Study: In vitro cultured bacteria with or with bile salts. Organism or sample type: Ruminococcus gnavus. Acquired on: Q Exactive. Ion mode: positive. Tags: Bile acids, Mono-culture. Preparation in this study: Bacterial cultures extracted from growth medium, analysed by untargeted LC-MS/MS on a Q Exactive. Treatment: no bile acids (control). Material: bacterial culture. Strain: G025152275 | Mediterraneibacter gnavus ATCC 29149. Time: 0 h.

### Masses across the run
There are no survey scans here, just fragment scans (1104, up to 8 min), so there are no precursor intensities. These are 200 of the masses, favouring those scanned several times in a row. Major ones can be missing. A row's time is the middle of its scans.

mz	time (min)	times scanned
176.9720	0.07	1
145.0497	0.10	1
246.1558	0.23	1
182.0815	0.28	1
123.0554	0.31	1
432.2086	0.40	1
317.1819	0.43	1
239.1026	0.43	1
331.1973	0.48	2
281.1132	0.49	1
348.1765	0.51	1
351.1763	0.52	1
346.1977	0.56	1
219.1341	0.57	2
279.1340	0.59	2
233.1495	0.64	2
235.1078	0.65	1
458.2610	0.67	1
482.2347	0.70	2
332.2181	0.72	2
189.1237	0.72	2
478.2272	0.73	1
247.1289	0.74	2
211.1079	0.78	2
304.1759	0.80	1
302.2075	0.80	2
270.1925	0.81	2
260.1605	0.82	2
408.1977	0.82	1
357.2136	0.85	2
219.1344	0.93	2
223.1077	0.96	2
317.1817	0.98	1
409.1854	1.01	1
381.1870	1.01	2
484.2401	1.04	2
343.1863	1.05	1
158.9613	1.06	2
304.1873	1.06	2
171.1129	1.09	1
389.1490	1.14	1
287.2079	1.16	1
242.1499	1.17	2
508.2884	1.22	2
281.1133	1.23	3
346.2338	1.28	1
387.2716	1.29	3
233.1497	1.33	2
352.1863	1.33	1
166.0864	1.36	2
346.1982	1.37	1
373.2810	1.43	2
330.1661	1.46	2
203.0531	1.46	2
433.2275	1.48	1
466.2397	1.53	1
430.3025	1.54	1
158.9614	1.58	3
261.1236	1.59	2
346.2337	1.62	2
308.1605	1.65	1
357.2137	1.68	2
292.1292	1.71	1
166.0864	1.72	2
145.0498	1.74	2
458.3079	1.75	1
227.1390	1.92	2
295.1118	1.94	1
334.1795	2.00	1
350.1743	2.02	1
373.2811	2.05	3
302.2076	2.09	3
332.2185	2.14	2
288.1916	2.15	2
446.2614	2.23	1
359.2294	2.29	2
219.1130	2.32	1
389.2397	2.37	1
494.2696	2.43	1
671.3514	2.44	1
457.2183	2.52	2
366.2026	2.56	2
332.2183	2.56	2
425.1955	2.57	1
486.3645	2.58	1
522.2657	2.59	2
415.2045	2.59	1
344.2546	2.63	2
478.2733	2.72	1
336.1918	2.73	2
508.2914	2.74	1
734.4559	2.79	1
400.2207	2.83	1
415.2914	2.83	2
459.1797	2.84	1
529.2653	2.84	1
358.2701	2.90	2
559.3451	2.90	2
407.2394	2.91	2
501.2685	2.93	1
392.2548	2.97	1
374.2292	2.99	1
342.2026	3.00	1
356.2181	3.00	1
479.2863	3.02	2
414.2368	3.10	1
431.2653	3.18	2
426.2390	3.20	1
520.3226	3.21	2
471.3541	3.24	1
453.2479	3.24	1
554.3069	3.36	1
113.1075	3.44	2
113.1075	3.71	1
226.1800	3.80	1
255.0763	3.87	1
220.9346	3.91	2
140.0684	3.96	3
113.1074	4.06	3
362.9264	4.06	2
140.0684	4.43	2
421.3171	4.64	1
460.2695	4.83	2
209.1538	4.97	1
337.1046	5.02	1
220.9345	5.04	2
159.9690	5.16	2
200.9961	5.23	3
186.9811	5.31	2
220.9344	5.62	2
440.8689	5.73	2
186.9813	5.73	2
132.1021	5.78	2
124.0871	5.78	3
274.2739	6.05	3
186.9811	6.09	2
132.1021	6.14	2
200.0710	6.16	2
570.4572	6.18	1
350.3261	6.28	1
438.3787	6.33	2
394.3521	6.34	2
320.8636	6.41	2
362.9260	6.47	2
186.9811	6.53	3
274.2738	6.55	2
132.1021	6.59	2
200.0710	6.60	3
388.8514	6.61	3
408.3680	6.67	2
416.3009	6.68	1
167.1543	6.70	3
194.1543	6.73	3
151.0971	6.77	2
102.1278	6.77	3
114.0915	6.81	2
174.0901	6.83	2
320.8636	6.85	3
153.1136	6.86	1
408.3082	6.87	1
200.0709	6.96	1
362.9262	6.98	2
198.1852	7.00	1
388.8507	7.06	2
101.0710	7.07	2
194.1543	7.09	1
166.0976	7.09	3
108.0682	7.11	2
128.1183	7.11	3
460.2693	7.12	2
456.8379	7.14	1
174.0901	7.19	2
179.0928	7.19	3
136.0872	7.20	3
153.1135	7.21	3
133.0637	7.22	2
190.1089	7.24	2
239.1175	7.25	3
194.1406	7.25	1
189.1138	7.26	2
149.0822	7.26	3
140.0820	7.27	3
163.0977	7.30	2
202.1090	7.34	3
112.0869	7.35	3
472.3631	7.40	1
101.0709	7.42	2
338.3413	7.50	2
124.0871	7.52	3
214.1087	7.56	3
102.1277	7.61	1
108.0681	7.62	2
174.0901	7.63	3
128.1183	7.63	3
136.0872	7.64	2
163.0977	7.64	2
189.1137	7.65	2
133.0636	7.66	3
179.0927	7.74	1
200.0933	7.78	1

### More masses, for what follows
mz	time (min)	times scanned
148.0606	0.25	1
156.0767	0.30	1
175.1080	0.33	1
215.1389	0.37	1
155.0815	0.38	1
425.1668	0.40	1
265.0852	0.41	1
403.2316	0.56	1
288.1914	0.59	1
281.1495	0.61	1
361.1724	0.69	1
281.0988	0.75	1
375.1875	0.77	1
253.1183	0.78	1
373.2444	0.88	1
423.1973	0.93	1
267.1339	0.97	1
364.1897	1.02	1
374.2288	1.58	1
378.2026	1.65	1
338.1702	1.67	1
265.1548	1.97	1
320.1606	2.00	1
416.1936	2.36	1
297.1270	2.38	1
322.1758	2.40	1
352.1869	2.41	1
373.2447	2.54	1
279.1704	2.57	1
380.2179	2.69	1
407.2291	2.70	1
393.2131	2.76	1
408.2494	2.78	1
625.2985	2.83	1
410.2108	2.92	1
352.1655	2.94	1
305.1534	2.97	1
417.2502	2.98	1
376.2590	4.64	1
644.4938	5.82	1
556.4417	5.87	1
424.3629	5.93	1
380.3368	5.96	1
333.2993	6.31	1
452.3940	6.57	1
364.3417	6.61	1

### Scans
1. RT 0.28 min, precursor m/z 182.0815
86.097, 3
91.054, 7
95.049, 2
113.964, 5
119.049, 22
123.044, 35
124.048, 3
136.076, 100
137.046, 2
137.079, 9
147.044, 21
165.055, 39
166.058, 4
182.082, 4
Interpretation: Level 2: Tyrosine | C9H11NO3 | [M+H]+ | NC(Cc1ccc(O)cc1)C(=O)O. (Organic acids and derivatives / Carboxylic acids and derivatives).
Fragment ions: m/z 91.054 C7H7+ (loss of C2H5NO3) | m/z 95.049 C6H7O+ (loss of C3H5NO2) | m/z 119.049 C8H7O+ (loss of CH5NO2) | m/z 123.044 C7H7O2+ (loss of C2H5NO) | m/z 136.076 C8H10NO+ (loss of CH2O2) | m/z 147.044 C9H7O2+ (loss of H2O + NH3) | m/z 165.055 C9H9O3+ (loss of NH3) | m/z 182.082 precursor

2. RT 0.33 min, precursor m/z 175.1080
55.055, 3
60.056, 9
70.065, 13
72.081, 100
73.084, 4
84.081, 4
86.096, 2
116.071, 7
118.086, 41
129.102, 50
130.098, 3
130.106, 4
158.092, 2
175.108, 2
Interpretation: Putatively Gly-Val (C7H14N2O3, [M+H]+): C(=O)(CN)NC(C(=O)O)C(C)C. Class: Organic acids and derivatives > Carboxylic acids and derivatives.
Fragment ions: m/z 55.055 C4H7+ (loss of C3H8N2O3) | m/z 70.065 C4H8N+ (loss of C3H7NO3) | m/z 72.081 C4H10N+ valine immonium | m/z 84.081 C5H10N+ (loss of C2H5NO3) | m/z 86.096 C5H12N+ (loss of C2H3NO3) | m/z 116.071 C5H10NO2+ (loss of C2H5NO) | m/z 118.086 C5H12NO2+ (loss of C2H3NO) | m/z 175.108 precursor

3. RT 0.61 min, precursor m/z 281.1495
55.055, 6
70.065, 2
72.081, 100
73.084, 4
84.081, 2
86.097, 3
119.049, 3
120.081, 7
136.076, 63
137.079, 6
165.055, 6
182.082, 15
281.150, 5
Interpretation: Tentative: Val-Tyr (C14H20N2O4, [M+H]+), CC(C)C(N)C(=O)NC(Cc1ccc(O)cc1)C(=O)O, or a close isomer. Belongs to Carboxylic acids and derivatives.
Fragment ions: m/z 55.055 C4H7+ | m/z 72.081 C4H10N+ | m/z 119.049 C8H7O+ (loss of C6H14N2O3) | m/z 136.076 C8H10NO+ (loss of C6H11NO3) | m/z 165.055 C9H9O3+ (loss of C5H12N2O) | m/z 182.082 C9H12NO3+ (loss of C5H9NO) | m/z 281.150 precursor

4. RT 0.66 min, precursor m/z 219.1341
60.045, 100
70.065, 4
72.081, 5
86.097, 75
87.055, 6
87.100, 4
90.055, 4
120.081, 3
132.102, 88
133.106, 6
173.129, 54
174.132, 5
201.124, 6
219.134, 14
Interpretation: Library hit: Serylleucine; C9H18N2O4; [M+H]+; CC(C)CC(NC(=O)C(N)CO)C(=O)O. The spectrum does not separate it from Ser-Ile (CCC(C)C(NC(=O)C(N)CO)C(=O)O). Belongs to Organic acids and derivatives > Carboxylic acids and derivatives.
Fragment ions: m/z 60.045 C2H6NO+ (loss of C7H13NO3) | m/z 70.065 C4H8N+ (loss of C5H11NO4) | m/z 72.081 C4H10N+ (loss of C5H9NO4) | m/z 86.097 C5H12N+ (loss of C4H7NO4) | m/z 87.055 C3H7N2O+ (loss of C6H12O3) | m/z 90.055 C3H8NO2+ (loss of C6H11NO2) | m/z 132.102 C6H14NO2+ (loss of C3H5NO2) | m/z 173.129 C8H17N2O2+ (loss of CH2O2) | m/z 201.124 C9H17N2O3+ (loss of H2O) | m/z 219.134 precursor

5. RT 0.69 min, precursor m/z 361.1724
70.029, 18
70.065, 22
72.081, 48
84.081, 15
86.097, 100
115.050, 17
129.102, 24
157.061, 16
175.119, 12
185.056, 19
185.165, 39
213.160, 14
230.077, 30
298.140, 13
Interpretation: Tentatively Leu-Asn-Asp, CC(C)CC(N)C(=O)NC(CC(N)=O)C(=O)NC(CC(=O)O)C(=O)O or a related isomer (C14H24N4O7, [M+H]+).
Fragment ions: m/z 70.029 C3H4NO+ | m/z 70.065 C4H8N+ | m/z 72.081 C4H10N+ | m/z 84.081 C5H10N+ | m/z 86.097 C5H12N+ | m/z 115.050 C4H7N2O2+ | m/z 157.061 C6H9N2O3+ | m/z 175.119 C6H15N4O2+ (loss of C8H10O5) | m/z 185.056 C7H9N2O4+ (loss of C7H16N2O3) | m/z 185.165 C10H21N2O+ (loss of C4H4N2O6) | m/z 213.160 C11H21N2O2+ (loss of C3H4N2O5) | m/z 230.077 C8H12N3O5+ (loss of C6H13NO2) | m/z 298.140 C13H20N3O5+ (loss of CH5NO2)

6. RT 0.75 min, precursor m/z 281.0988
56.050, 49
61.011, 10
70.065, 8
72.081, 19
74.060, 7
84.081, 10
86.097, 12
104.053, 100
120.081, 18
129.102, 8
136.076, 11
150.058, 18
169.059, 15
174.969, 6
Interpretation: Likely H-met-met-oh, CSCCC(N)C(=O)NC(CCSC)C(=O)O or a close isomer (C10H20N2O3S2, [M+H]+). Class: Carboxylic acids and derivatives.
Fragment ions: m/z 56.050 C3H6N+ | m/z 61.011 C2H5S+ | m/z 70.065 C4H8N+ | m/z 72.081 C4H10N+ | m/z 74.060 C3H8NO+ | m/z 84.081 C5H10N+ (loss of C5H11NO3S2) | m/z 86.097 C5H12N+ (loss of C5H9NO3S2) | m/z 104.053 C4H10NS+ (loss of C6H11NO3S) | m/z 120.081 C8H10N+ | m/z 136.076 C8H10NO+ | m/z 150.058 C5H12NO2S+ (loss of C5H9NOS)

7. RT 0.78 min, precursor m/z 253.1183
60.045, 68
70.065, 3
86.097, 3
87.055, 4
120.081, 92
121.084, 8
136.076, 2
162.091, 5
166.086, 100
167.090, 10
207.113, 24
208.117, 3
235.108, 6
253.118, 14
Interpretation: Neutral formula C12H16N2O4 ([M+H]+); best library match Ser-phe, SMILES NC(CO)C(=O)NC(Cc1ccccc1)C(=O)O. Class: Organic acids and derivatives > Carboxylic acids and derivatives.
Fragment ions: m/z 60.045 C2H6NO+ (loss of C10H11NO3) | m/z 70.065 C4H8N+ (loss of C8H9NO4) | m/z 86.097 C5H12N+ (loss of C7H5NO4) | m/z 87.055 C3H7N2O+ (loss of C9H10O3) | m/z 120.081 C8H10N+ phenylalanine immonium | m/z 136.076 C8H10NO+ (loss of C4H7NO3) | m/z 162.091 C10H12NO+ (loss of C2H5NO3) | m/z 166.086 C9H12NO2+ (loss of C3H5NO2) | m/z 207.113 C11H15N2O2+ (loss of CH2O2) | m/z 235.108 C12H15N2O3+ (loss of H2O) | m/z 253.118 precursor

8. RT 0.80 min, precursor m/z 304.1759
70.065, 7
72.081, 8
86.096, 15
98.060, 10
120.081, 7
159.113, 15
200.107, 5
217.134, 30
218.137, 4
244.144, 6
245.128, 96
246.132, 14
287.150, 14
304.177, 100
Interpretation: Likely N=C(N)NCCCC1NC(=O)C(Cc2ccccc2)NC1=O or a close isomer (C15H21N5O2, [M+H]+). Class: Carboxylic acids and derivatives.
Fragment ions: m/z 70.065 C4H8N+ | m/z 72.081 C4H10N+ | m/z 86.096 C5H12N+ | m/z 98.060 C5H8NO+ | m/z 120.081 C8H10N+ (loss of C7H12N4O2) | m/z 159.113 C7H15N2O2+ (loss of C8H7N3) | m/z 200.107 C13H14NO+ (loss of C2H8N4O) | m/z 217.134 C13H17N2O+ (loss of C2H5N3O) | m/z 244.144 C14H18N3O+ (loss of CH4N2O) | m/z 245.128 C14H17N2O2+ (loss of CH5N3) | m/z 287.150 C15H19N4O2+ (loss of NH3) | m/z 304.177 precursor

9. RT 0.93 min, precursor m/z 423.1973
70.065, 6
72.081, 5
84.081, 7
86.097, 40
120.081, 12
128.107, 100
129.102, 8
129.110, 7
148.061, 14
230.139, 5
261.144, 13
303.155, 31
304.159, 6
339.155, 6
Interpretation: Tentatively N-Fructosyl isoleucylglutamate, CCC(C)C(NCC1(O)OCC(O)C(O)C1O)C(=O)NC(CCC(=O)O)C(=O)O or a related isomer (C17H30N2O10, [M+H]+). Class: Carboxylic acids and derivatives.
Fragment ions: m/z 70.065 C4H8N+ | m/z 72.081 C4H10N+ | m/z 84.081 C5H10N+ | m/z 86.097 C5H12N+ | m/z 120.081 C8H10N+ | m/z 128.107 C7H14NO+ | m/z 148.061 C5H10NO4+ | m/z 230.139 C11H20NO4+ (loss of C6H11NO6) | m/z 261.144 C11H21N2O5+ (loss of C6H10O5) | m/z 303.155 C13H23N2O6+ (loss of C4H8O4) | m/z 339.155 C16H23N2O6+
Candidates for C17H30N2O10 [M+H]+, with the chance of each: 0.17 N-Fructosyl isoleucylglutamate, CCC(C)C(NCC1(O)OCC(O)C(O)C1O)C(=O)NC(CCC(=O)O)C(=O)O | 0.83 other

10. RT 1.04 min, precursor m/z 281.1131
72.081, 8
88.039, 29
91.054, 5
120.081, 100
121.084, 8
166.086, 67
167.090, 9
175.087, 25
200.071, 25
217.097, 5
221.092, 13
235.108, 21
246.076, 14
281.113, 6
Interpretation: Asp-Phe, C13H16N2O5, [M+H]+, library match (level 2). SMILES NC(CC(=O)O)C(=O)NC(Cc1ccccc1)C(=O)O. (Organic acids and derivatives / Carboxylic acids and derivatives).
Fragment ions: m/z 88.039 C3H6NO2+ (loss of C10H11NO3) | m/z 91.054 C7H7+ benzyl/tropylium | m/z 120.081 C8H10N+ phenylalanine immonium | m/z 166.086 C9H12NO2+ (loss of C4H5NO3) | m/z 175.087 C10H11N2O+ (loss of C3H6O4) | m/z 200.071 C12H10NO2+ | m/z 217.097 C12H13N2O2+ (loss of CH2O2 + H2O) | m/z 221.092 C11H13N2O3+ (loss of C2H4O2) | m/z 235.108 C12H15N2O3+ (loss of CH2O2) | m/z 246.076 C13H12NO4+ (loss of H2O + NH3) | m/z 281.113 precursor

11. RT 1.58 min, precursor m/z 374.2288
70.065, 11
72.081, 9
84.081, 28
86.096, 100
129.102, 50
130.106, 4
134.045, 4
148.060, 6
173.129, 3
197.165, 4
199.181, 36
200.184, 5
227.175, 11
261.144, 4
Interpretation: Tentatively Ile-Ile-Glu, CCC(C)C(N)C(=O)NC(C(=O)NC(CCC(=O)O)C(=O)O)C(C)CC or a related isomer (C17H31N3O6, [M+H]+).
Fragment ions: m/z 70.065 C4H8N+ | m/z 72.081 C4H10N+ | m/z 84.081 C5H10N+ | m/z 86.096 C5H12N+ | m/z 148.060 C5H10NO4+ | m/z 199.181 C11H23N2O+ (loss of C6H9NO5) | m/z 227.175 C12H23N2O2+ (loss of C5H9NO4) | m/z 261.144 C11H21N2O5+ (loss of C6H11NO)
Candidates for C17H31N3O6 [M+H]+, with the chance of each: 0.08 Ile-Ile-Glu, CCC(C)C(N)C(=O)NC(C(=O)NC(CCC(=O)O)C(=O)O)C(C)CC | 0.08 Leu-Leu-Glu, CC(C)CC(N)C(=O)NC(CC(C)C)C(=O)NC(CCC(=O)O)C(=O)O | 0.07 Ile-Leu-Glu, CCC(C)C(N)C(=O)NC(CC(C)C)C(=O)NC(CCC(=O)O)C(=O)O | 0.05 Leu-Ile-Glu, CCC(C)C(NC(=O)C(N)CC(C)C)C(=O)NC(CCC(=O)O)C(=O)O | 0.72 other

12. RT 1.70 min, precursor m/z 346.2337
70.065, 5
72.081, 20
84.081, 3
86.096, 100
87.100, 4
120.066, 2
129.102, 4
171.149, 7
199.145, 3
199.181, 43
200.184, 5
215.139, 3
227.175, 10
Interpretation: Tentatively Leu-Leu-Thr, CC(C)CC(N)C(=O)NC(CC(C)C)C(=O)NC(C(=O)O)C(C)O or a related isomer (C16H31N3O5, [M+H]+). Class: Polypeptides.
Fragment ions: m/z 70.065 C4H8N+ | m/z 72.081 C4H10N+ | m/z 86.096 C5H12N+ | m/z 171.149 C9H19N2O+ (loss of C7H13NO4) | m/z 199.181 C11H23N2O+ (loss of C5H9NO4) | m/z 227.175 C12H23N2O2+ (loss of C4H9NO3)

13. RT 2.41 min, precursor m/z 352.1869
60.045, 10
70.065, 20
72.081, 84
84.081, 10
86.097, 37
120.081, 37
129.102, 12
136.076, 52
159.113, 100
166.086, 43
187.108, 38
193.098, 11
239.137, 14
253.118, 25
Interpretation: Tentatively Val-Ser-Phe, CC(C)C(N)C(=O)NC(CO)C(=O)NC(Cc1ccccc1)C(=O)O or a related isomer (C17H25N3O5, [M+H]+). Class: Polypeptides.
Fragment ions: m/z 60.045 C2H6NO+ | m/z 70.065 C4H8N+ | m/z 72.081 C4H10N+ | m/z 84.081 C5H10N+ | m/z 86.097 C5H12N+ | m/z 120.081 C8H10N+ | m/z 136.076 C8H10NO+ | m/z 159.113 C7H15N2O2+ (loss of C10H11NO3) | m/z 166.086 C9H12NO2+ (loss of C8H14N2O3) | m/z 187.108 C8H15N2O3+ (loss of C9H11NO2) | m/z 193.098 C10H13N2O2+ (loss of C7H13NO3) | m/z 253.118 C12H17N2O4+ (loss of C5H9NO)

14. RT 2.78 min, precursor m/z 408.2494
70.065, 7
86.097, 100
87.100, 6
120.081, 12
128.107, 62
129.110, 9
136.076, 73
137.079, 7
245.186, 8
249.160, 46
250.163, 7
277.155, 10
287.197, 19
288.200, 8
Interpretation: Tentatively Tyr-Leu-Ile, CCC(C)C(NC(=O)C(CC(C)C)NC(=O)C(N)Cc1ccc(O)cc1)C(=O)O or a related isomer (C21H33N3O5, [M+H]+).
Fragment ions: m/z 70.065 C4H8N+ | m/z 86.097 C5H12N+ | m/z 120.081 C8H10N+ | m/z 128.107 C7H14NO+ | m/z 136.076 C8H10NO+ | m/z 245.186 C12H25N2O3+ (loss of C9H9NO2) | m/z 249.160 C14H21N2O2+ (loss of C7H13NO3) | m/z 277.155 C15H21N2O3+ (loss of C6H13NO2) | m/z 287.197 C14H27N2O4+ (loss of C7H7NO)

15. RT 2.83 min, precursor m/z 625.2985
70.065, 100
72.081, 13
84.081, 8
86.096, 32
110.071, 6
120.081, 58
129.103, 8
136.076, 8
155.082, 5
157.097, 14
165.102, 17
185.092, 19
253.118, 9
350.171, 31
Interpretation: Tentatively NC(=O)CCC(NC(=O)C(N)Cc1ccccc1)C(=O)N1CCCC1C(=O)NC(CO)C(=O)NC(Cc1ccccc1)C(=O)O or a related isomer (C31H40N6O8, [M+H]+). Class: Carboxylic acids and derivatives.
Fragment ions: m/z 70.065 C4H8N+ | m/z 72.081 C4H10N+ | m/z 84.081 C5H10N+ | m/z 86.096 C5H12N+ | m/z 110.071 C5H8N3+ | m/z 120.081 C8H10N+ | m/z 136.076 C8H10NO+ | m/z 155.082 C7H11N2O2+ | m/z 157.097 C7H13N2O2+ | m/z 165.102 C9H13N2O+ | m/z 185.092 C8H13N2O3+ | m/z 350.171 C17H24N3O5+

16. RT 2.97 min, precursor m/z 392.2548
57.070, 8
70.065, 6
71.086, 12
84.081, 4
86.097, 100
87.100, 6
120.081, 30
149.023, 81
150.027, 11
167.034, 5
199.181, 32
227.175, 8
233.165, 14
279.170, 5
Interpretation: Tentatively Leu-Leu-Phe, CC(C)CC(N)C(=O)NC(CC(C)C)C(=O)NC(Cc1ccccc1)C(=O)O or a related isomer (C21H33N3O4, [M+H]+). Class: Polypeptides.
Fragment ions: m/z 57.070 C4H9+ | m/z 70.065 C4H8N+ | m/z 71.086 C5H11+ | m/z 84.081 C5H10N+ | m/z 86.097 C5H12N+ | m/z 120.081 C8H10N+ | m/z 149.023 C8H5O3+ | m/z 167.034 C8H7O4+ | m/z 199.181 C11H23N2O+ (loss of C10H11NO3) | m/z 227.175 C12H23N2O2+ (loss of C9H11NO2) | m/z 233.165 C14H21N2O+ (loss of C7H13NO3) | m/z 279.170 C15H23N2O3+ (loss of C6H11NO)
Candidates for C21H33N3O4 [M+H]+, with the chance of each: 0.23 Leu-Leu-Phe, CC(C)CC(N)C(=O)NC(CC(C)C)C(=O)NC(Cc1ccccc1)C(=O)O | 0.10 Leu-Ile-Phe, CCC(C)C(NC(=O)C(N)CC(C)C)C(=O)NC(Cc1ccccc1)C(=O)O | 0.06 Ile-Leu-Phe, CCC(C)C(N)C(=O)NC(CC(C)C)C(=O)NC(Cc1ccccc1)C(=O)O | 0.06 Ile-Ile-Phe, CCC(C)C(N)C(=O)NC(C(=O)NC(Cc1ccccc1)C(=O)O)C(C)CC | 0.55 other

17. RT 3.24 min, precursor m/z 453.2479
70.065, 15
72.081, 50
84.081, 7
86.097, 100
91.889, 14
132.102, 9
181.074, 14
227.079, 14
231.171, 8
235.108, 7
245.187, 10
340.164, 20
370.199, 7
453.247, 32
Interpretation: Tentatively CCC(C)C(NC(=O)C(N)Cc1c[nH]c2ccccc12)C(=O)NC(CC(C)C)C(=O)O or a related isomer (C23H34N4O4, [M+Na]+). This ion alone may not settle the call.
Fragment ions: m/z 70.065 C4H8N+ | m/z 72.081 C4H10N+ | m/z 84.081 C5H10N+ | m/z 86.097 C5H12N+ | m/z 132.102 C6H14NO2+ | m/z 181.074 C10H10N2Na+ | m/z 227.079 C11H12N2NaO2+ | m/z 231.171 C11H23N2O3+ | m/z 235.108 C12H15N2O3+ | m/z 245.187 C12H25N2O3+ | m/z 340.164 C17H23N3NaO3+ (loss of C6H11NO) | m/z 370.199 C20H29NNaO4+ (loss of C3H5N3) | m/z 453.247 precursor

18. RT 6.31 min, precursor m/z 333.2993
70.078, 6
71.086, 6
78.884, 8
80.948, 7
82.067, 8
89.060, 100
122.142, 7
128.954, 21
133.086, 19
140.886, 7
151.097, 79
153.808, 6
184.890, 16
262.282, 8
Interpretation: Tentatively 2-[2-(2-tridecoxyethoxy)ethoxy]ethanol, CCCCCCCCCCCCCOCCOCCOCCO or a related isomer (C19H40O4, [M+H]+). Class: Organooxygen compounds.
Fragment ions: m/z 71.086 C5H11+ | m/z 151.097 C6H15O4+ (loss of C13H26)

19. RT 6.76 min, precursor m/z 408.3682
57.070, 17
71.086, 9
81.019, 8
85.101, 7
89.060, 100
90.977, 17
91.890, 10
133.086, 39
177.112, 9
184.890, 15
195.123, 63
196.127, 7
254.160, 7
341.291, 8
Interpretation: Tentatively 2-[2-[2-(2-tetradecoxyethoxy)ethoxy]ethoxy]ethanol, CCCCCCCCCCCCCCOCCOCCOCCOCCO or a related isomer (C22H46O5, [M+NH4]+). Class: Organooxygen compounds.
Fragment ions: m/z 57.070 C4H9+ | m/z 71.086 C5H11+ | m/z 85.101 C6H13+ | m/z 195.123 C8H19O5+

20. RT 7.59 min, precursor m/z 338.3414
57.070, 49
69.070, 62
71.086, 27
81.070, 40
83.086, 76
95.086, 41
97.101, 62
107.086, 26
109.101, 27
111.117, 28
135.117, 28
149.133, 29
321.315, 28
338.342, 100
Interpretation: C22H43NO, seen as [M+H]+: FA 22:1 amide. Class: fatty acid amide.
Fragment ions: m/z 57.070 C4H9+ | m/z 69.070 C5H9+ | m/z 71.086 C5H11+ | m/z 81.070 C6H9+ | m/z 83.086 C6H11+ | m/z 95.086 C7H11+ | m/z 97.101 C7H13+ | m/z 107.086 C8H11+ | m/z 109.101 C8H13+ | m/z 111.117 C8H15+ | m/z 135.117 C10H15+ | m/z 149.133 C11H17+ | m/z 321.315 C22H41O+ (loss of NH3) | m/z 338.342 precursor

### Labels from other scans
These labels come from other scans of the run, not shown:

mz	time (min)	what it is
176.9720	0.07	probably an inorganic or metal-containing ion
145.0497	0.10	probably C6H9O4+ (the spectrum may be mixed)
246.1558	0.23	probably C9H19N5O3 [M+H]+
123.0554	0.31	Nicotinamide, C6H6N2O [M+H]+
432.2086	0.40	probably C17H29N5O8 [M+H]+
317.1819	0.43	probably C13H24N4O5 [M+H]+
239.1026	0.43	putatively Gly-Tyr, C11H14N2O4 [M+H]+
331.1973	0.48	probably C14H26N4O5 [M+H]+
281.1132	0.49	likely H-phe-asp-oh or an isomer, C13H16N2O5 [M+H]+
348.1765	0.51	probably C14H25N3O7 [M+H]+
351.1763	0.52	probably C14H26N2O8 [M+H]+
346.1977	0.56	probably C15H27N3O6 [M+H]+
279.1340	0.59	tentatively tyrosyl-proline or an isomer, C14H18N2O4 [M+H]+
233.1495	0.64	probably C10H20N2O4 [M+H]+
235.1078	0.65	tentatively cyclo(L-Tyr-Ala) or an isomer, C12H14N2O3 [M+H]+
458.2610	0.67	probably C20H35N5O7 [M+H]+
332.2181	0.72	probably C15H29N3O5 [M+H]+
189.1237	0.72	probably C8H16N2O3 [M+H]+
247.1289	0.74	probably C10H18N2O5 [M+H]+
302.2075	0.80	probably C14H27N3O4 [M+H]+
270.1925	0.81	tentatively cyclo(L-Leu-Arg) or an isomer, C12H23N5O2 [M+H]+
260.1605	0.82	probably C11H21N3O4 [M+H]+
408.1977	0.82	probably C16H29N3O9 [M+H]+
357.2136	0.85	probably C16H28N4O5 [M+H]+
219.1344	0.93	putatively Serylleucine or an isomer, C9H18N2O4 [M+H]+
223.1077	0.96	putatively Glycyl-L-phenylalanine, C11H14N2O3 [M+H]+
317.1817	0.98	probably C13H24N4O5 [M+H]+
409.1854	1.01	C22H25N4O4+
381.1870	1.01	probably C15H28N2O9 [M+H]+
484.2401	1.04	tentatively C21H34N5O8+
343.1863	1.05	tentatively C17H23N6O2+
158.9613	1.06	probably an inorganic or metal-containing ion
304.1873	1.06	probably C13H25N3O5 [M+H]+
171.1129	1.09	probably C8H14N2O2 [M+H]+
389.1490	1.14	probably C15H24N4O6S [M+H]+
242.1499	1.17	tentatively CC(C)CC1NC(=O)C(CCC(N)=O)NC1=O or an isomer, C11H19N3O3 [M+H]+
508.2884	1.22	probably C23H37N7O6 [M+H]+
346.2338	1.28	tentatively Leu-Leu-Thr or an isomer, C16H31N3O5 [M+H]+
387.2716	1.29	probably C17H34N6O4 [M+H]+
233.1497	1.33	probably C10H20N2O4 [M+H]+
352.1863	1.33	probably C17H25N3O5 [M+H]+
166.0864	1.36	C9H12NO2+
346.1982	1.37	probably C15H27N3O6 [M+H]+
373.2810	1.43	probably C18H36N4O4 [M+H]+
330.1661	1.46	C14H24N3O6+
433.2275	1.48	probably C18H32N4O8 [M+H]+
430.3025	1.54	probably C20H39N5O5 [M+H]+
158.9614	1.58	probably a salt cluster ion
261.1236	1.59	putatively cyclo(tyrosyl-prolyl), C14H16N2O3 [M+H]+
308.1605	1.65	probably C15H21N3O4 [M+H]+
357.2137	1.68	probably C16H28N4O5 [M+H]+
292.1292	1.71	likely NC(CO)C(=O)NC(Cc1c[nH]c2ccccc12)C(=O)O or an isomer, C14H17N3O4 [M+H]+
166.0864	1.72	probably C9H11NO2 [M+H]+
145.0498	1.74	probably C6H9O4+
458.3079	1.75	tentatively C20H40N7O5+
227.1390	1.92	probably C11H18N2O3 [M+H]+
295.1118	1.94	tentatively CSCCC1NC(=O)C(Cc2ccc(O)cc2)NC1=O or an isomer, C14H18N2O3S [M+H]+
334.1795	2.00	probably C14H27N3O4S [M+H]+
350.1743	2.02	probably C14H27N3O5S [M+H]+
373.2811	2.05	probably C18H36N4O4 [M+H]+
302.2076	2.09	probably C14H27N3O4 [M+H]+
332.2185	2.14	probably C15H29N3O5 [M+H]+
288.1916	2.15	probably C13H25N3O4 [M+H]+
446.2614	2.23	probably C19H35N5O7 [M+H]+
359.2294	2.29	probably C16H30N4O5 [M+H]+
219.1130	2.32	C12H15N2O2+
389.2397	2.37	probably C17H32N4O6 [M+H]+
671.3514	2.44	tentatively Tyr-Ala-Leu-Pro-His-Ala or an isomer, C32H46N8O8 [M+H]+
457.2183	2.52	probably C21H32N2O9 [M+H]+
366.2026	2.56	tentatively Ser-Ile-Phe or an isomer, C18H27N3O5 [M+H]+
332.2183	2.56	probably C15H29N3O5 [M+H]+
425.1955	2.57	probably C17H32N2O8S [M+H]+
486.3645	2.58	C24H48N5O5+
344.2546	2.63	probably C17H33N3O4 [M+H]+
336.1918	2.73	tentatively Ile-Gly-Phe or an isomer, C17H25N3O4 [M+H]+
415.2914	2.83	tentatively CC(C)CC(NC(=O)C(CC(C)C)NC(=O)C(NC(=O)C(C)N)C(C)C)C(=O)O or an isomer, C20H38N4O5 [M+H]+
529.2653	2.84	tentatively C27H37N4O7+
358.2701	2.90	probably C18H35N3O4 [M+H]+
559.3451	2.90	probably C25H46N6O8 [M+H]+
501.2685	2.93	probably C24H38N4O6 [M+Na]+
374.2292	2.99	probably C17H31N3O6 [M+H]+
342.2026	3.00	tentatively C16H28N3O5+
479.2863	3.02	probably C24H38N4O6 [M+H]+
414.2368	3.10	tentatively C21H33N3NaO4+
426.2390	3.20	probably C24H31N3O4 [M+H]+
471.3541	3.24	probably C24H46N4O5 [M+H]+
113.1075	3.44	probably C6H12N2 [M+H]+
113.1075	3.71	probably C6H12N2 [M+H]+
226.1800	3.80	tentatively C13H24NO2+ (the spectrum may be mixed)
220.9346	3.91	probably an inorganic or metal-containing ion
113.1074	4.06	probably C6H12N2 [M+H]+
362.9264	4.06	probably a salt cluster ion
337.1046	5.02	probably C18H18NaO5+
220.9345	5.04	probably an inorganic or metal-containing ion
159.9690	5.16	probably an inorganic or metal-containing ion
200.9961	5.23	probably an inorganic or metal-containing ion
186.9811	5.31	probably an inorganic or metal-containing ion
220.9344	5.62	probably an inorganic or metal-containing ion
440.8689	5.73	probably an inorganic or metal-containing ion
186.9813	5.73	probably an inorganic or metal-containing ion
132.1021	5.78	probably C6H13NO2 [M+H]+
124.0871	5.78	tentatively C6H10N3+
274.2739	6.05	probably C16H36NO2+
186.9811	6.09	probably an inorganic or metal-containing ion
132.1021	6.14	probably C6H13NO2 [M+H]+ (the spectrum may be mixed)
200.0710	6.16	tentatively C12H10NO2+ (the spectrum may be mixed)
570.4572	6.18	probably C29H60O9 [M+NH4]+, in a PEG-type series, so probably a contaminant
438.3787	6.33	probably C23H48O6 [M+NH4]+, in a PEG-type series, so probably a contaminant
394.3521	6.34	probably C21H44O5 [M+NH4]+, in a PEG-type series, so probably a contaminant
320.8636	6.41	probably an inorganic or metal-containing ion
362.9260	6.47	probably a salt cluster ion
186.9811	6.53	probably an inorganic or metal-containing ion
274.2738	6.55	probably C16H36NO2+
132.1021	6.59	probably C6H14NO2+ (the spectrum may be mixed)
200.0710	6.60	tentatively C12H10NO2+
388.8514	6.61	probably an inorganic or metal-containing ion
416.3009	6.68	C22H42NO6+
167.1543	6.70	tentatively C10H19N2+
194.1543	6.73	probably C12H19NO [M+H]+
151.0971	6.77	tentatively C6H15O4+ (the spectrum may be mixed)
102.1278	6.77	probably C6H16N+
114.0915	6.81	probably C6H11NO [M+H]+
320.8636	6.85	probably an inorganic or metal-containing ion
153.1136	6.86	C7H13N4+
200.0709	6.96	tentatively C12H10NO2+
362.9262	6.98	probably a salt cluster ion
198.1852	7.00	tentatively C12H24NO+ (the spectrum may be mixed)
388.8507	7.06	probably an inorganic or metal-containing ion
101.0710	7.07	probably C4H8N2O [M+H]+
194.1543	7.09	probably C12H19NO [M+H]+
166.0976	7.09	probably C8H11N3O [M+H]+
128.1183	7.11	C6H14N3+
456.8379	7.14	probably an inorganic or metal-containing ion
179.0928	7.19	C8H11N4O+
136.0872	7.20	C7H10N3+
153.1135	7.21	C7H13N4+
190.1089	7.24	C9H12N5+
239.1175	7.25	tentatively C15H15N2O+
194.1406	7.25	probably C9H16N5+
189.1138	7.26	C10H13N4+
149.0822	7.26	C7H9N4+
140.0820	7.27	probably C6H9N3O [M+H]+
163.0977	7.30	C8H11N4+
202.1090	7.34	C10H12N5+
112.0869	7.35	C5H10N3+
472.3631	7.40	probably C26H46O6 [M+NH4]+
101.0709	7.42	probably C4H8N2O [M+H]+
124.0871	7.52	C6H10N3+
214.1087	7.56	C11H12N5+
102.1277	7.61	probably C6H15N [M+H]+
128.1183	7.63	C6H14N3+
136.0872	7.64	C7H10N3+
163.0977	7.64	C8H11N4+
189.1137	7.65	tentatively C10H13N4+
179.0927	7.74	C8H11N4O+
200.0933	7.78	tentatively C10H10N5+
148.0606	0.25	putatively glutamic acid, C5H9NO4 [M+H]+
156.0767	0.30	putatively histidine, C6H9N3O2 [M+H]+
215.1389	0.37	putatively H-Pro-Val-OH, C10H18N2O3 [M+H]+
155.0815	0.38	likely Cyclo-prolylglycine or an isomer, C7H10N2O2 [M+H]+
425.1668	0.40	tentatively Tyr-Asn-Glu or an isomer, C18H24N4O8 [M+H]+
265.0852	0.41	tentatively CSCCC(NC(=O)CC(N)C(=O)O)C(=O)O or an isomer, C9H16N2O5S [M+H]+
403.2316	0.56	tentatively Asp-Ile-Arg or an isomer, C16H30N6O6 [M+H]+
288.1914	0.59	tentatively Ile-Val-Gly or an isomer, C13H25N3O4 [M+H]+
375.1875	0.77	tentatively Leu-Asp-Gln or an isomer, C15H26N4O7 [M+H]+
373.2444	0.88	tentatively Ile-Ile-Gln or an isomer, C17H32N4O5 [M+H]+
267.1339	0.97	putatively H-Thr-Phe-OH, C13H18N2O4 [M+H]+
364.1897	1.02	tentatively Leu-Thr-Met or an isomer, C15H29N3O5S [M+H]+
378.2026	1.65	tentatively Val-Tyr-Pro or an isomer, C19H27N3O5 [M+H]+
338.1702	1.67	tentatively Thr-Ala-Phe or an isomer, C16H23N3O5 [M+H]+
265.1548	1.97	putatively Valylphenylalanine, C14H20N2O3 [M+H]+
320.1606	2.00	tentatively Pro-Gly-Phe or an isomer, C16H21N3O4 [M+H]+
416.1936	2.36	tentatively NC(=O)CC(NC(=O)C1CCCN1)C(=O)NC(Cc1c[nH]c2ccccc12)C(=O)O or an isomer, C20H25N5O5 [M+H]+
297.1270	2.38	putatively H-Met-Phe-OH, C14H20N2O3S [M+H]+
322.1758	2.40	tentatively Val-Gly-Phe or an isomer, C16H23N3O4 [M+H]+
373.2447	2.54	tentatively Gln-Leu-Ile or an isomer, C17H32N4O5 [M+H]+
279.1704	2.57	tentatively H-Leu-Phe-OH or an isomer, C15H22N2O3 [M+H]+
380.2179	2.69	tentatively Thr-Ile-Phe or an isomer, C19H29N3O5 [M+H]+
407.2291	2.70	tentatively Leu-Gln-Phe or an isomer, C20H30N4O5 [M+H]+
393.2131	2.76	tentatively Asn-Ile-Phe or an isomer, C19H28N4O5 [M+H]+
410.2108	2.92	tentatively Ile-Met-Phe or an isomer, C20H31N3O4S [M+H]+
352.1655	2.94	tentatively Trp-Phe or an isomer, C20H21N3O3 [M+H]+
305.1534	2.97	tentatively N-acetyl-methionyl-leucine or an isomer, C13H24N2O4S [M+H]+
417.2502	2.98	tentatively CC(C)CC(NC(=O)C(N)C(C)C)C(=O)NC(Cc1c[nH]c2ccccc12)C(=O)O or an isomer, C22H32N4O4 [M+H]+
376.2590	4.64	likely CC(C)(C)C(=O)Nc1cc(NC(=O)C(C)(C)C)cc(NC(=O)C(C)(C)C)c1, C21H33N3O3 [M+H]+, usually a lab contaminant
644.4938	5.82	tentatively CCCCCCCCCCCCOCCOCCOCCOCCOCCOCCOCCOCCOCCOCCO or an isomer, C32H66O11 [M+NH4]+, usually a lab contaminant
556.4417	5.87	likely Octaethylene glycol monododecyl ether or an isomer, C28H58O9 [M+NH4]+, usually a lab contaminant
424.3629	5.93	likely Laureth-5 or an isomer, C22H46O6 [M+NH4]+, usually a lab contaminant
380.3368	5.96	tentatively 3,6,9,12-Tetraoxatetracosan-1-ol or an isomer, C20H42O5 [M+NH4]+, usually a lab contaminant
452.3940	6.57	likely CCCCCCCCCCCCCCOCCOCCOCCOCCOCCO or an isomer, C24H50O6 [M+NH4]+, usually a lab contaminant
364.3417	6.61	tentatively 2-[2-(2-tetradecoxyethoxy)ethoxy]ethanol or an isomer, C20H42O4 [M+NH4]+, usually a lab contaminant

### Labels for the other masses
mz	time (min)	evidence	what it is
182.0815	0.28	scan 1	putatively Tyrosine, C9H11NO3 [M+H]+
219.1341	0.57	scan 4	putatively Serylleucine or an isomer, C9H18N2O4 [M+H]+
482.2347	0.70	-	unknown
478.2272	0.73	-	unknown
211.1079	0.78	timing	probably [M+H-2H2O]+ of the molecule that gives 247.1289 (C10H18N2O5)
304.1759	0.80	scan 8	likely N=C(N)NCCCC1NC(=O)C(Cc2ccccc2)NC1=O or an isomer, C15H21N5O2 [M+H]+
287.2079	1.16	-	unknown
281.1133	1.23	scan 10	putatively Asp-Phe, C13H16N2O5 [M+H]+
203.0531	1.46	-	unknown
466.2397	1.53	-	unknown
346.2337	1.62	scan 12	tentatively Leu-Leu-Thr or an isomer, C16H31N3O5 [M+H]+
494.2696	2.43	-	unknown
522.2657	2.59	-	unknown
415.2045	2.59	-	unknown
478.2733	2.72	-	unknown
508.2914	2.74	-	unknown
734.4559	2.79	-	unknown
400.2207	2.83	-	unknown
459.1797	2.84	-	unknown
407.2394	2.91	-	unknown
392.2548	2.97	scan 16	tentatively Leu-Leu-Phe or an isomer, C21H33N3O4 [M+H]+
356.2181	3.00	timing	probably [M+H-H2O]+ of the molecule that gives 374.2292 (C17H31N3O6)
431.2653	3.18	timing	probably [M+H]+ of the molecule that gives 453.2479 (C23H34N4O4)
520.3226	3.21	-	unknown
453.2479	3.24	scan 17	tentatively CCC(C)C(NC(=O)C(N)Cc1c[nH]c2ccccc12)C(=O)NC(CC(C)C)C(=O)O or an isomer, C23H34N4O4 [M+Na]+
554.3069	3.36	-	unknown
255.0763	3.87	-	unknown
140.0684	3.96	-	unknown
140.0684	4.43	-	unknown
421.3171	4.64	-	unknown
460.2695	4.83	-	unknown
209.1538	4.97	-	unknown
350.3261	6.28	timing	probably [M+NH4]+ of the molecule that gives 333.2993 (tentatively 2-[2-(2-tridecoxyethoxy)ethoxy]ethanol or an isomer), usually a lab contaminant
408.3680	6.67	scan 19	tentatively 2-[2-[2-(2-tetradecoxyethoxy)ethoxy]ethoxy]ethanol or an isomer, C22H46O5 [M+NH4]+, usually a lab contaminant
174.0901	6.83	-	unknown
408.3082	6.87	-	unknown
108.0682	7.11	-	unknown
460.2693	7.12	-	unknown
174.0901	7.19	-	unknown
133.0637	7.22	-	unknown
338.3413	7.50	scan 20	putatively FA 22:1 amide, C22H43NO [M+H]+, usually a lab contaminant
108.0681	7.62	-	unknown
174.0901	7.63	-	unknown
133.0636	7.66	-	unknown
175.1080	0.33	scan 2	putatively Gly-Val, C7H14N2O3 [M+H]+
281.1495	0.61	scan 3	tentatively Val-Tyr or an isomer, C14H20N2O4 [M+H]+
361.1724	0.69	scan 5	tentatively Leu-Asn-Asp or an isomer, C14H24N4O7 [M+H]+
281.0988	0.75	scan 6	likely H-met-met-oh or an isomer, C10H20N2O3S2 [M+H]+
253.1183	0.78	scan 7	putatively Ser-phe, C12H16N2O4 [M+H]+
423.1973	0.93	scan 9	tentatively N-Fructosyl isoleucylglutamate or an isomer, C17H30N2O10 [M+H]+
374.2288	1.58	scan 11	tentatively Ile-Ile-Glu or an isomer, C17H31N3O6 [M+H]+
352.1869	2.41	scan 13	tentatively Val-Ser-Phe or an isomer, C17H25N3O5 [M+H]+
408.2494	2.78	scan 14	tentatively Tyr-Leu-Ile or an isomer, C21H33N3O5 [M+H]+
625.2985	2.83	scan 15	tentatively NC(=O)CCC(NC(=O)C(N)Cc1ccccc1)C(=O)N1CCCC1C(=O)NC(CO)C(=O)NC(Cc1ccccc1)C(=O)O or an isomer, C31H40N6O8 [M+H]+
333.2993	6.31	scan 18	tentatively 2-[2-(2-tridecoxyethoxy)ethoxy]ethanol or an isomer, C19H40O4 [M+H]+, usually a lab contaminant

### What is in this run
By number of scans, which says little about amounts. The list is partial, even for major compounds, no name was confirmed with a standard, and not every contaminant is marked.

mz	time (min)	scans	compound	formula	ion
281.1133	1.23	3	putatively Asp-Phe	C13H16N2O5	[M+H]+
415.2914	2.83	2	tentatively CC(C)CC(NC(=O)C(CC(C)C)NC(=O)C(NC(=O)C(C)N)C(C)C)C(=O)O or an isomer	C20H38N4O5	[M+H]+
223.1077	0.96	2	putatively Glycyl-L-phenylalanine	C11H14N2O3	[M+H]+
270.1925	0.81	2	tentatively cyclo(L-Leu-Arg) or an isomer	C12H23N5O2	[M+H]+
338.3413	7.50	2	putatively FA 22:1 amide, usually a lab contaminant	C22H43NO	[M+H]+
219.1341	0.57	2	putatively Serylleucine or an isomer	C9H18N2O4	[M+H]+
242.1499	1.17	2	tentatively CC(C)CC1NC(=O)C(CCC(N)=O)NC1=O or an isomer	C11H19N3O3	[M+H]+
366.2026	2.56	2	tentatively Ser-Ile-Phe or an isomer	C18H27N3O5	[M+H]+
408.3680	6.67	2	tentatively 2-[2-[2-(2-tetradecoxyethoxy)ethoxy]ethoxy]ethanol or an isomer, usually a lab contaminant	C22H46O5	[M+NH4]+
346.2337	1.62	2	tentatively Leu-Leu-Thr or an isomer	C16H31N3O5	[M+H]+
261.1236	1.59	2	putatively cyclo(tyrosyl-prolyl)	C14H16N2O3	[M+H]+
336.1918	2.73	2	tentatively Ile-Gly-Phe or an isomer	C17H25N3O4	[M+H]+
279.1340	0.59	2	tentatively tyrosyl-proline or an isomer	C14H18N2O4	[M+H]+
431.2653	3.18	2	tentatively CCC(C)C(NC(=O)C(N)Cc1c[nH]c2ccccc12)C(=O)NC(CC(C)C)C(=O)O or an isomer	C23H34N4O4	probably [M+H]+
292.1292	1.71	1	likely NC(CO)C(=O)NC(Cc1c[nH]c2ccccc12)C(=O)O or an isomer	C14H17N3O4	[M+H]+
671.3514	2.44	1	tentatively Tyr-Ala-Leu-Pro-His-Ala or an isomer	C32H46N8O8	[M+H]+
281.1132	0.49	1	likely H-phe-asp-oh or an isomer	C13H16N2O5	[M+H]+
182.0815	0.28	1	putatively Tyrosine	C9H11NO3	[M+H]+
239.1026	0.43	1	putatively Gly-Tyr	C11H14N2O4	[M+H]+
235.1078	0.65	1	tentatively cyclo(L-Tyr-Ala) or an isomer	C12H14N2O3	[M+H]+
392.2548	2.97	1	tentatively Leu-Leu-Phe or an isomer	C21H33N3O4	[M+H]+
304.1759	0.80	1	likely N=C(N)NCCCC1NC(=O)C(Cc2ccccc2)NC1=O or an isomer	C15H21N5O2	[M+H]+
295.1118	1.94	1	tentatively CSCCC1NC(=O)C(Cc2ccc(O)cc2)NC1=O or an isomer	C14H18N2O3S	[M+H]+
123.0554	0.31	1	Nicotinamide	C6H6N2O	[M+H]+
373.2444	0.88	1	tentatively Ile-Ile-Gln or an isomer	C17H32N4O5	[M+H]+
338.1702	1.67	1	tentatively Thr-Ala-Phe or an isomer	C16H23N3O5	[M+H]+
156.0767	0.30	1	putatively histidine	C6H9N3O2	[M+H]+
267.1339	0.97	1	putatively H-Thr-Phe-OH	C13H18N2O4	[M+H]+
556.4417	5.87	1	likely Octaethylene glycol monododecyl ether or an isomer, usually a lab contaminant	C28H58O9	[M+NH4]+
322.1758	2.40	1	tentatively Val-Gly-Phe or an isomer	C16H23N3O4	[M+H]+
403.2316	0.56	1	tentatively Asp-Ile-Arg or an isomer	C16H30N6O6	[M+H]+
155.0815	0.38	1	likely Cyclo-prolylglycine or an isomer	C7H10N2O2	[M+H]+
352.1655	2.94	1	tentatively Trp-Phe or an isomer	C20H21N3O3	[M+H]+
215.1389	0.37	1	putatively H-Pro-Val-OH	C10H18N2O3	[M+H]+
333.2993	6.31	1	tentatively 2-[2-(2-tridecoxyethoxy)ethoxy]ethanol or an isomer, usually a lab contaminant	C19H40O4	[M+H]+
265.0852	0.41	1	tentatively CSCCC(NC(=O)CC(N)C(=O)O)C(=O)O or an isomer	C9H16N2O5S	[M+H]+
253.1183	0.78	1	putatively Ser-phe	C12H16N2O4	[M+H]+
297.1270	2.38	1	putatively H-Met-Phe-OH	C14H20N2O3S	[M+H]+
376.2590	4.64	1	likely CC(C)(C)C(=O)Nc1cc(NC(=O)C(C)(C)C)cc(NC(=O)C(C)(C)C)c1, usually a lab contaminant	C21H33N3O3	[M+H]+
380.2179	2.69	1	tentatively Thr-Ile-Phe or an isomer	C19H29N3O5	[M+H]+
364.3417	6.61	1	tentatively 2-[2-(2-tetradecoxyethoxy)ethoxy]ethanol or an isomer, usually a lab contaminant	C20H42O4	[M+NH4]+
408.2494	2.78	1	tentatively Tyr-Leu-Ile or an isomer	C21H33N3O5	[M+H]+
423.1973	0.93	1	tentatively N-Fructosyl isoleucylglutamate or an isomer	C17H30N2O10	[M+H]+
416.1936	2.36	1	tentatively NC(=O)CC(NC(=O)C1CCCN1)C(=O)NC(Cc1c[nH]c2ccccc12)C(=O)O or an isomer	C20H25N5O5	[M+H]+
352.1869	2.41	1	tentatively Val-Ser-Phe or an isomer	C17H25N3O5	[M+H]+
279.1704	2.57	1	tentatively H-Leu-Phe-OH or an isomer	C15H22N2O3	[M+H]+
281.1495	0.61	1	tentatively Val-Tyr or an isomer	C14H20N2O4	[M+H]+
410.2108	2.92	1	tentatively Ile-Met-Phe or an isomer	C20H31N3O4S	[M+H]+
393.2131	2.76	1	tentatively Asn-Ile-Phe or an isomer	C19H28N4O5	[M+H]+
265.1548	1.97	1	putatively Valylphenylalanine	C14H20N2O3	[M+H]+
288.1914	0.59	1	tentatively Ile-Val-Gly or an isomer	C13H25N3O4	[M+H]+
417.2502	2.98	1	tentatively CC(C)CC(NC(=O)C(N)C(C)C)C(=O)NC(Cc1c[nH]c2ccccc12)C(=O)O or an isomer	C22H32N4O4	[M+H]+
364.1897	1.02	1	tentatively Leu-Thr-Met or an isomer	C15H29N3O5S	[M+H]+
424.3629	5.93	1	likely Laureth-5 or an isomer, usually a lab contaminant	C22H46O6	[M+NH4]+
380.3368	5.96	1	tentatively 3,6,9,12-Tetraoxatetracosan-1-ol or an isomer, usually a lab contaminant	C20H42O5	[M+NH4]+
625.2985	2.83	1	tentatively NC(=O)CCC(NC(=O)C(N)Cc1ccccc1)C(=O)N1CCCC1C(=O)NC(CO)C(=O)NC(Cc1ccccc1)C(=O)O or an isomer	C31H40N6O8	[M+H]+
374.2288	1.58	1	tentatively Ile-Ile-Glu or an isomer	C17H31N3O6	[M+H]+
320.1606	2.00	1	tentatively Pro-Gly-Phe or an isomer	C16H21N3O4	[M+H]+
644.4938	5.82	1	tentatively CCCCCCCCCCCCOCCOCCOCCOCCOCCOCCOCCOCCOCCOCCO or an isomer, usually a lab contaminant	C32H66O11	[M+NH4]+
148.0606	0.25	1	putatively glutamic acid	C5H9NO4	[M+H]+
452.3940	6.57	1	likely CCCCCCCCCCCCCCOCCOCCOCCOCCOCCO or an isomer, usually a lab contaminant	C24H50O6	[M+NH4]+
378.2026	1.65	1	tentatively Val-Tyr-Pro or an isomer	C19H27N3O5	[M+H]+
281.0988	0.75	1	likely H-met-met-oh or an isomer	C10H20N2O3S2	[M+H]+
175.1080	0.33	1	putatively Gly-Val	C7H14N2O3	[M+H]+
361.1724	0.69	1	tentatively Leu-Asn-Asp or an isomer	C14H24N4O7	[M+H]+
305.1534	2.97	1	tentatively N-acetyl-methionyl-leucine or an isomer	C13H24N2O4S	[M+H]+
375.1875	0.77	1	tentatively Leu-Asp-Gln or an isomer	C15H26N4O7	[M+H]+
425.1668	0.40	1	tentatively Tyr-Asn-Glu or an isomer	C18H24N4O8	[M+H]+
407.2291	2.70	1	tentatively Leu-Gln-Phe or an isomer	C20H30N4O5	[M+H]+
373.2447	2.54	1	tentatively Gln-Leu-Ile or an isomer	C17H32N4O5	[M+H]+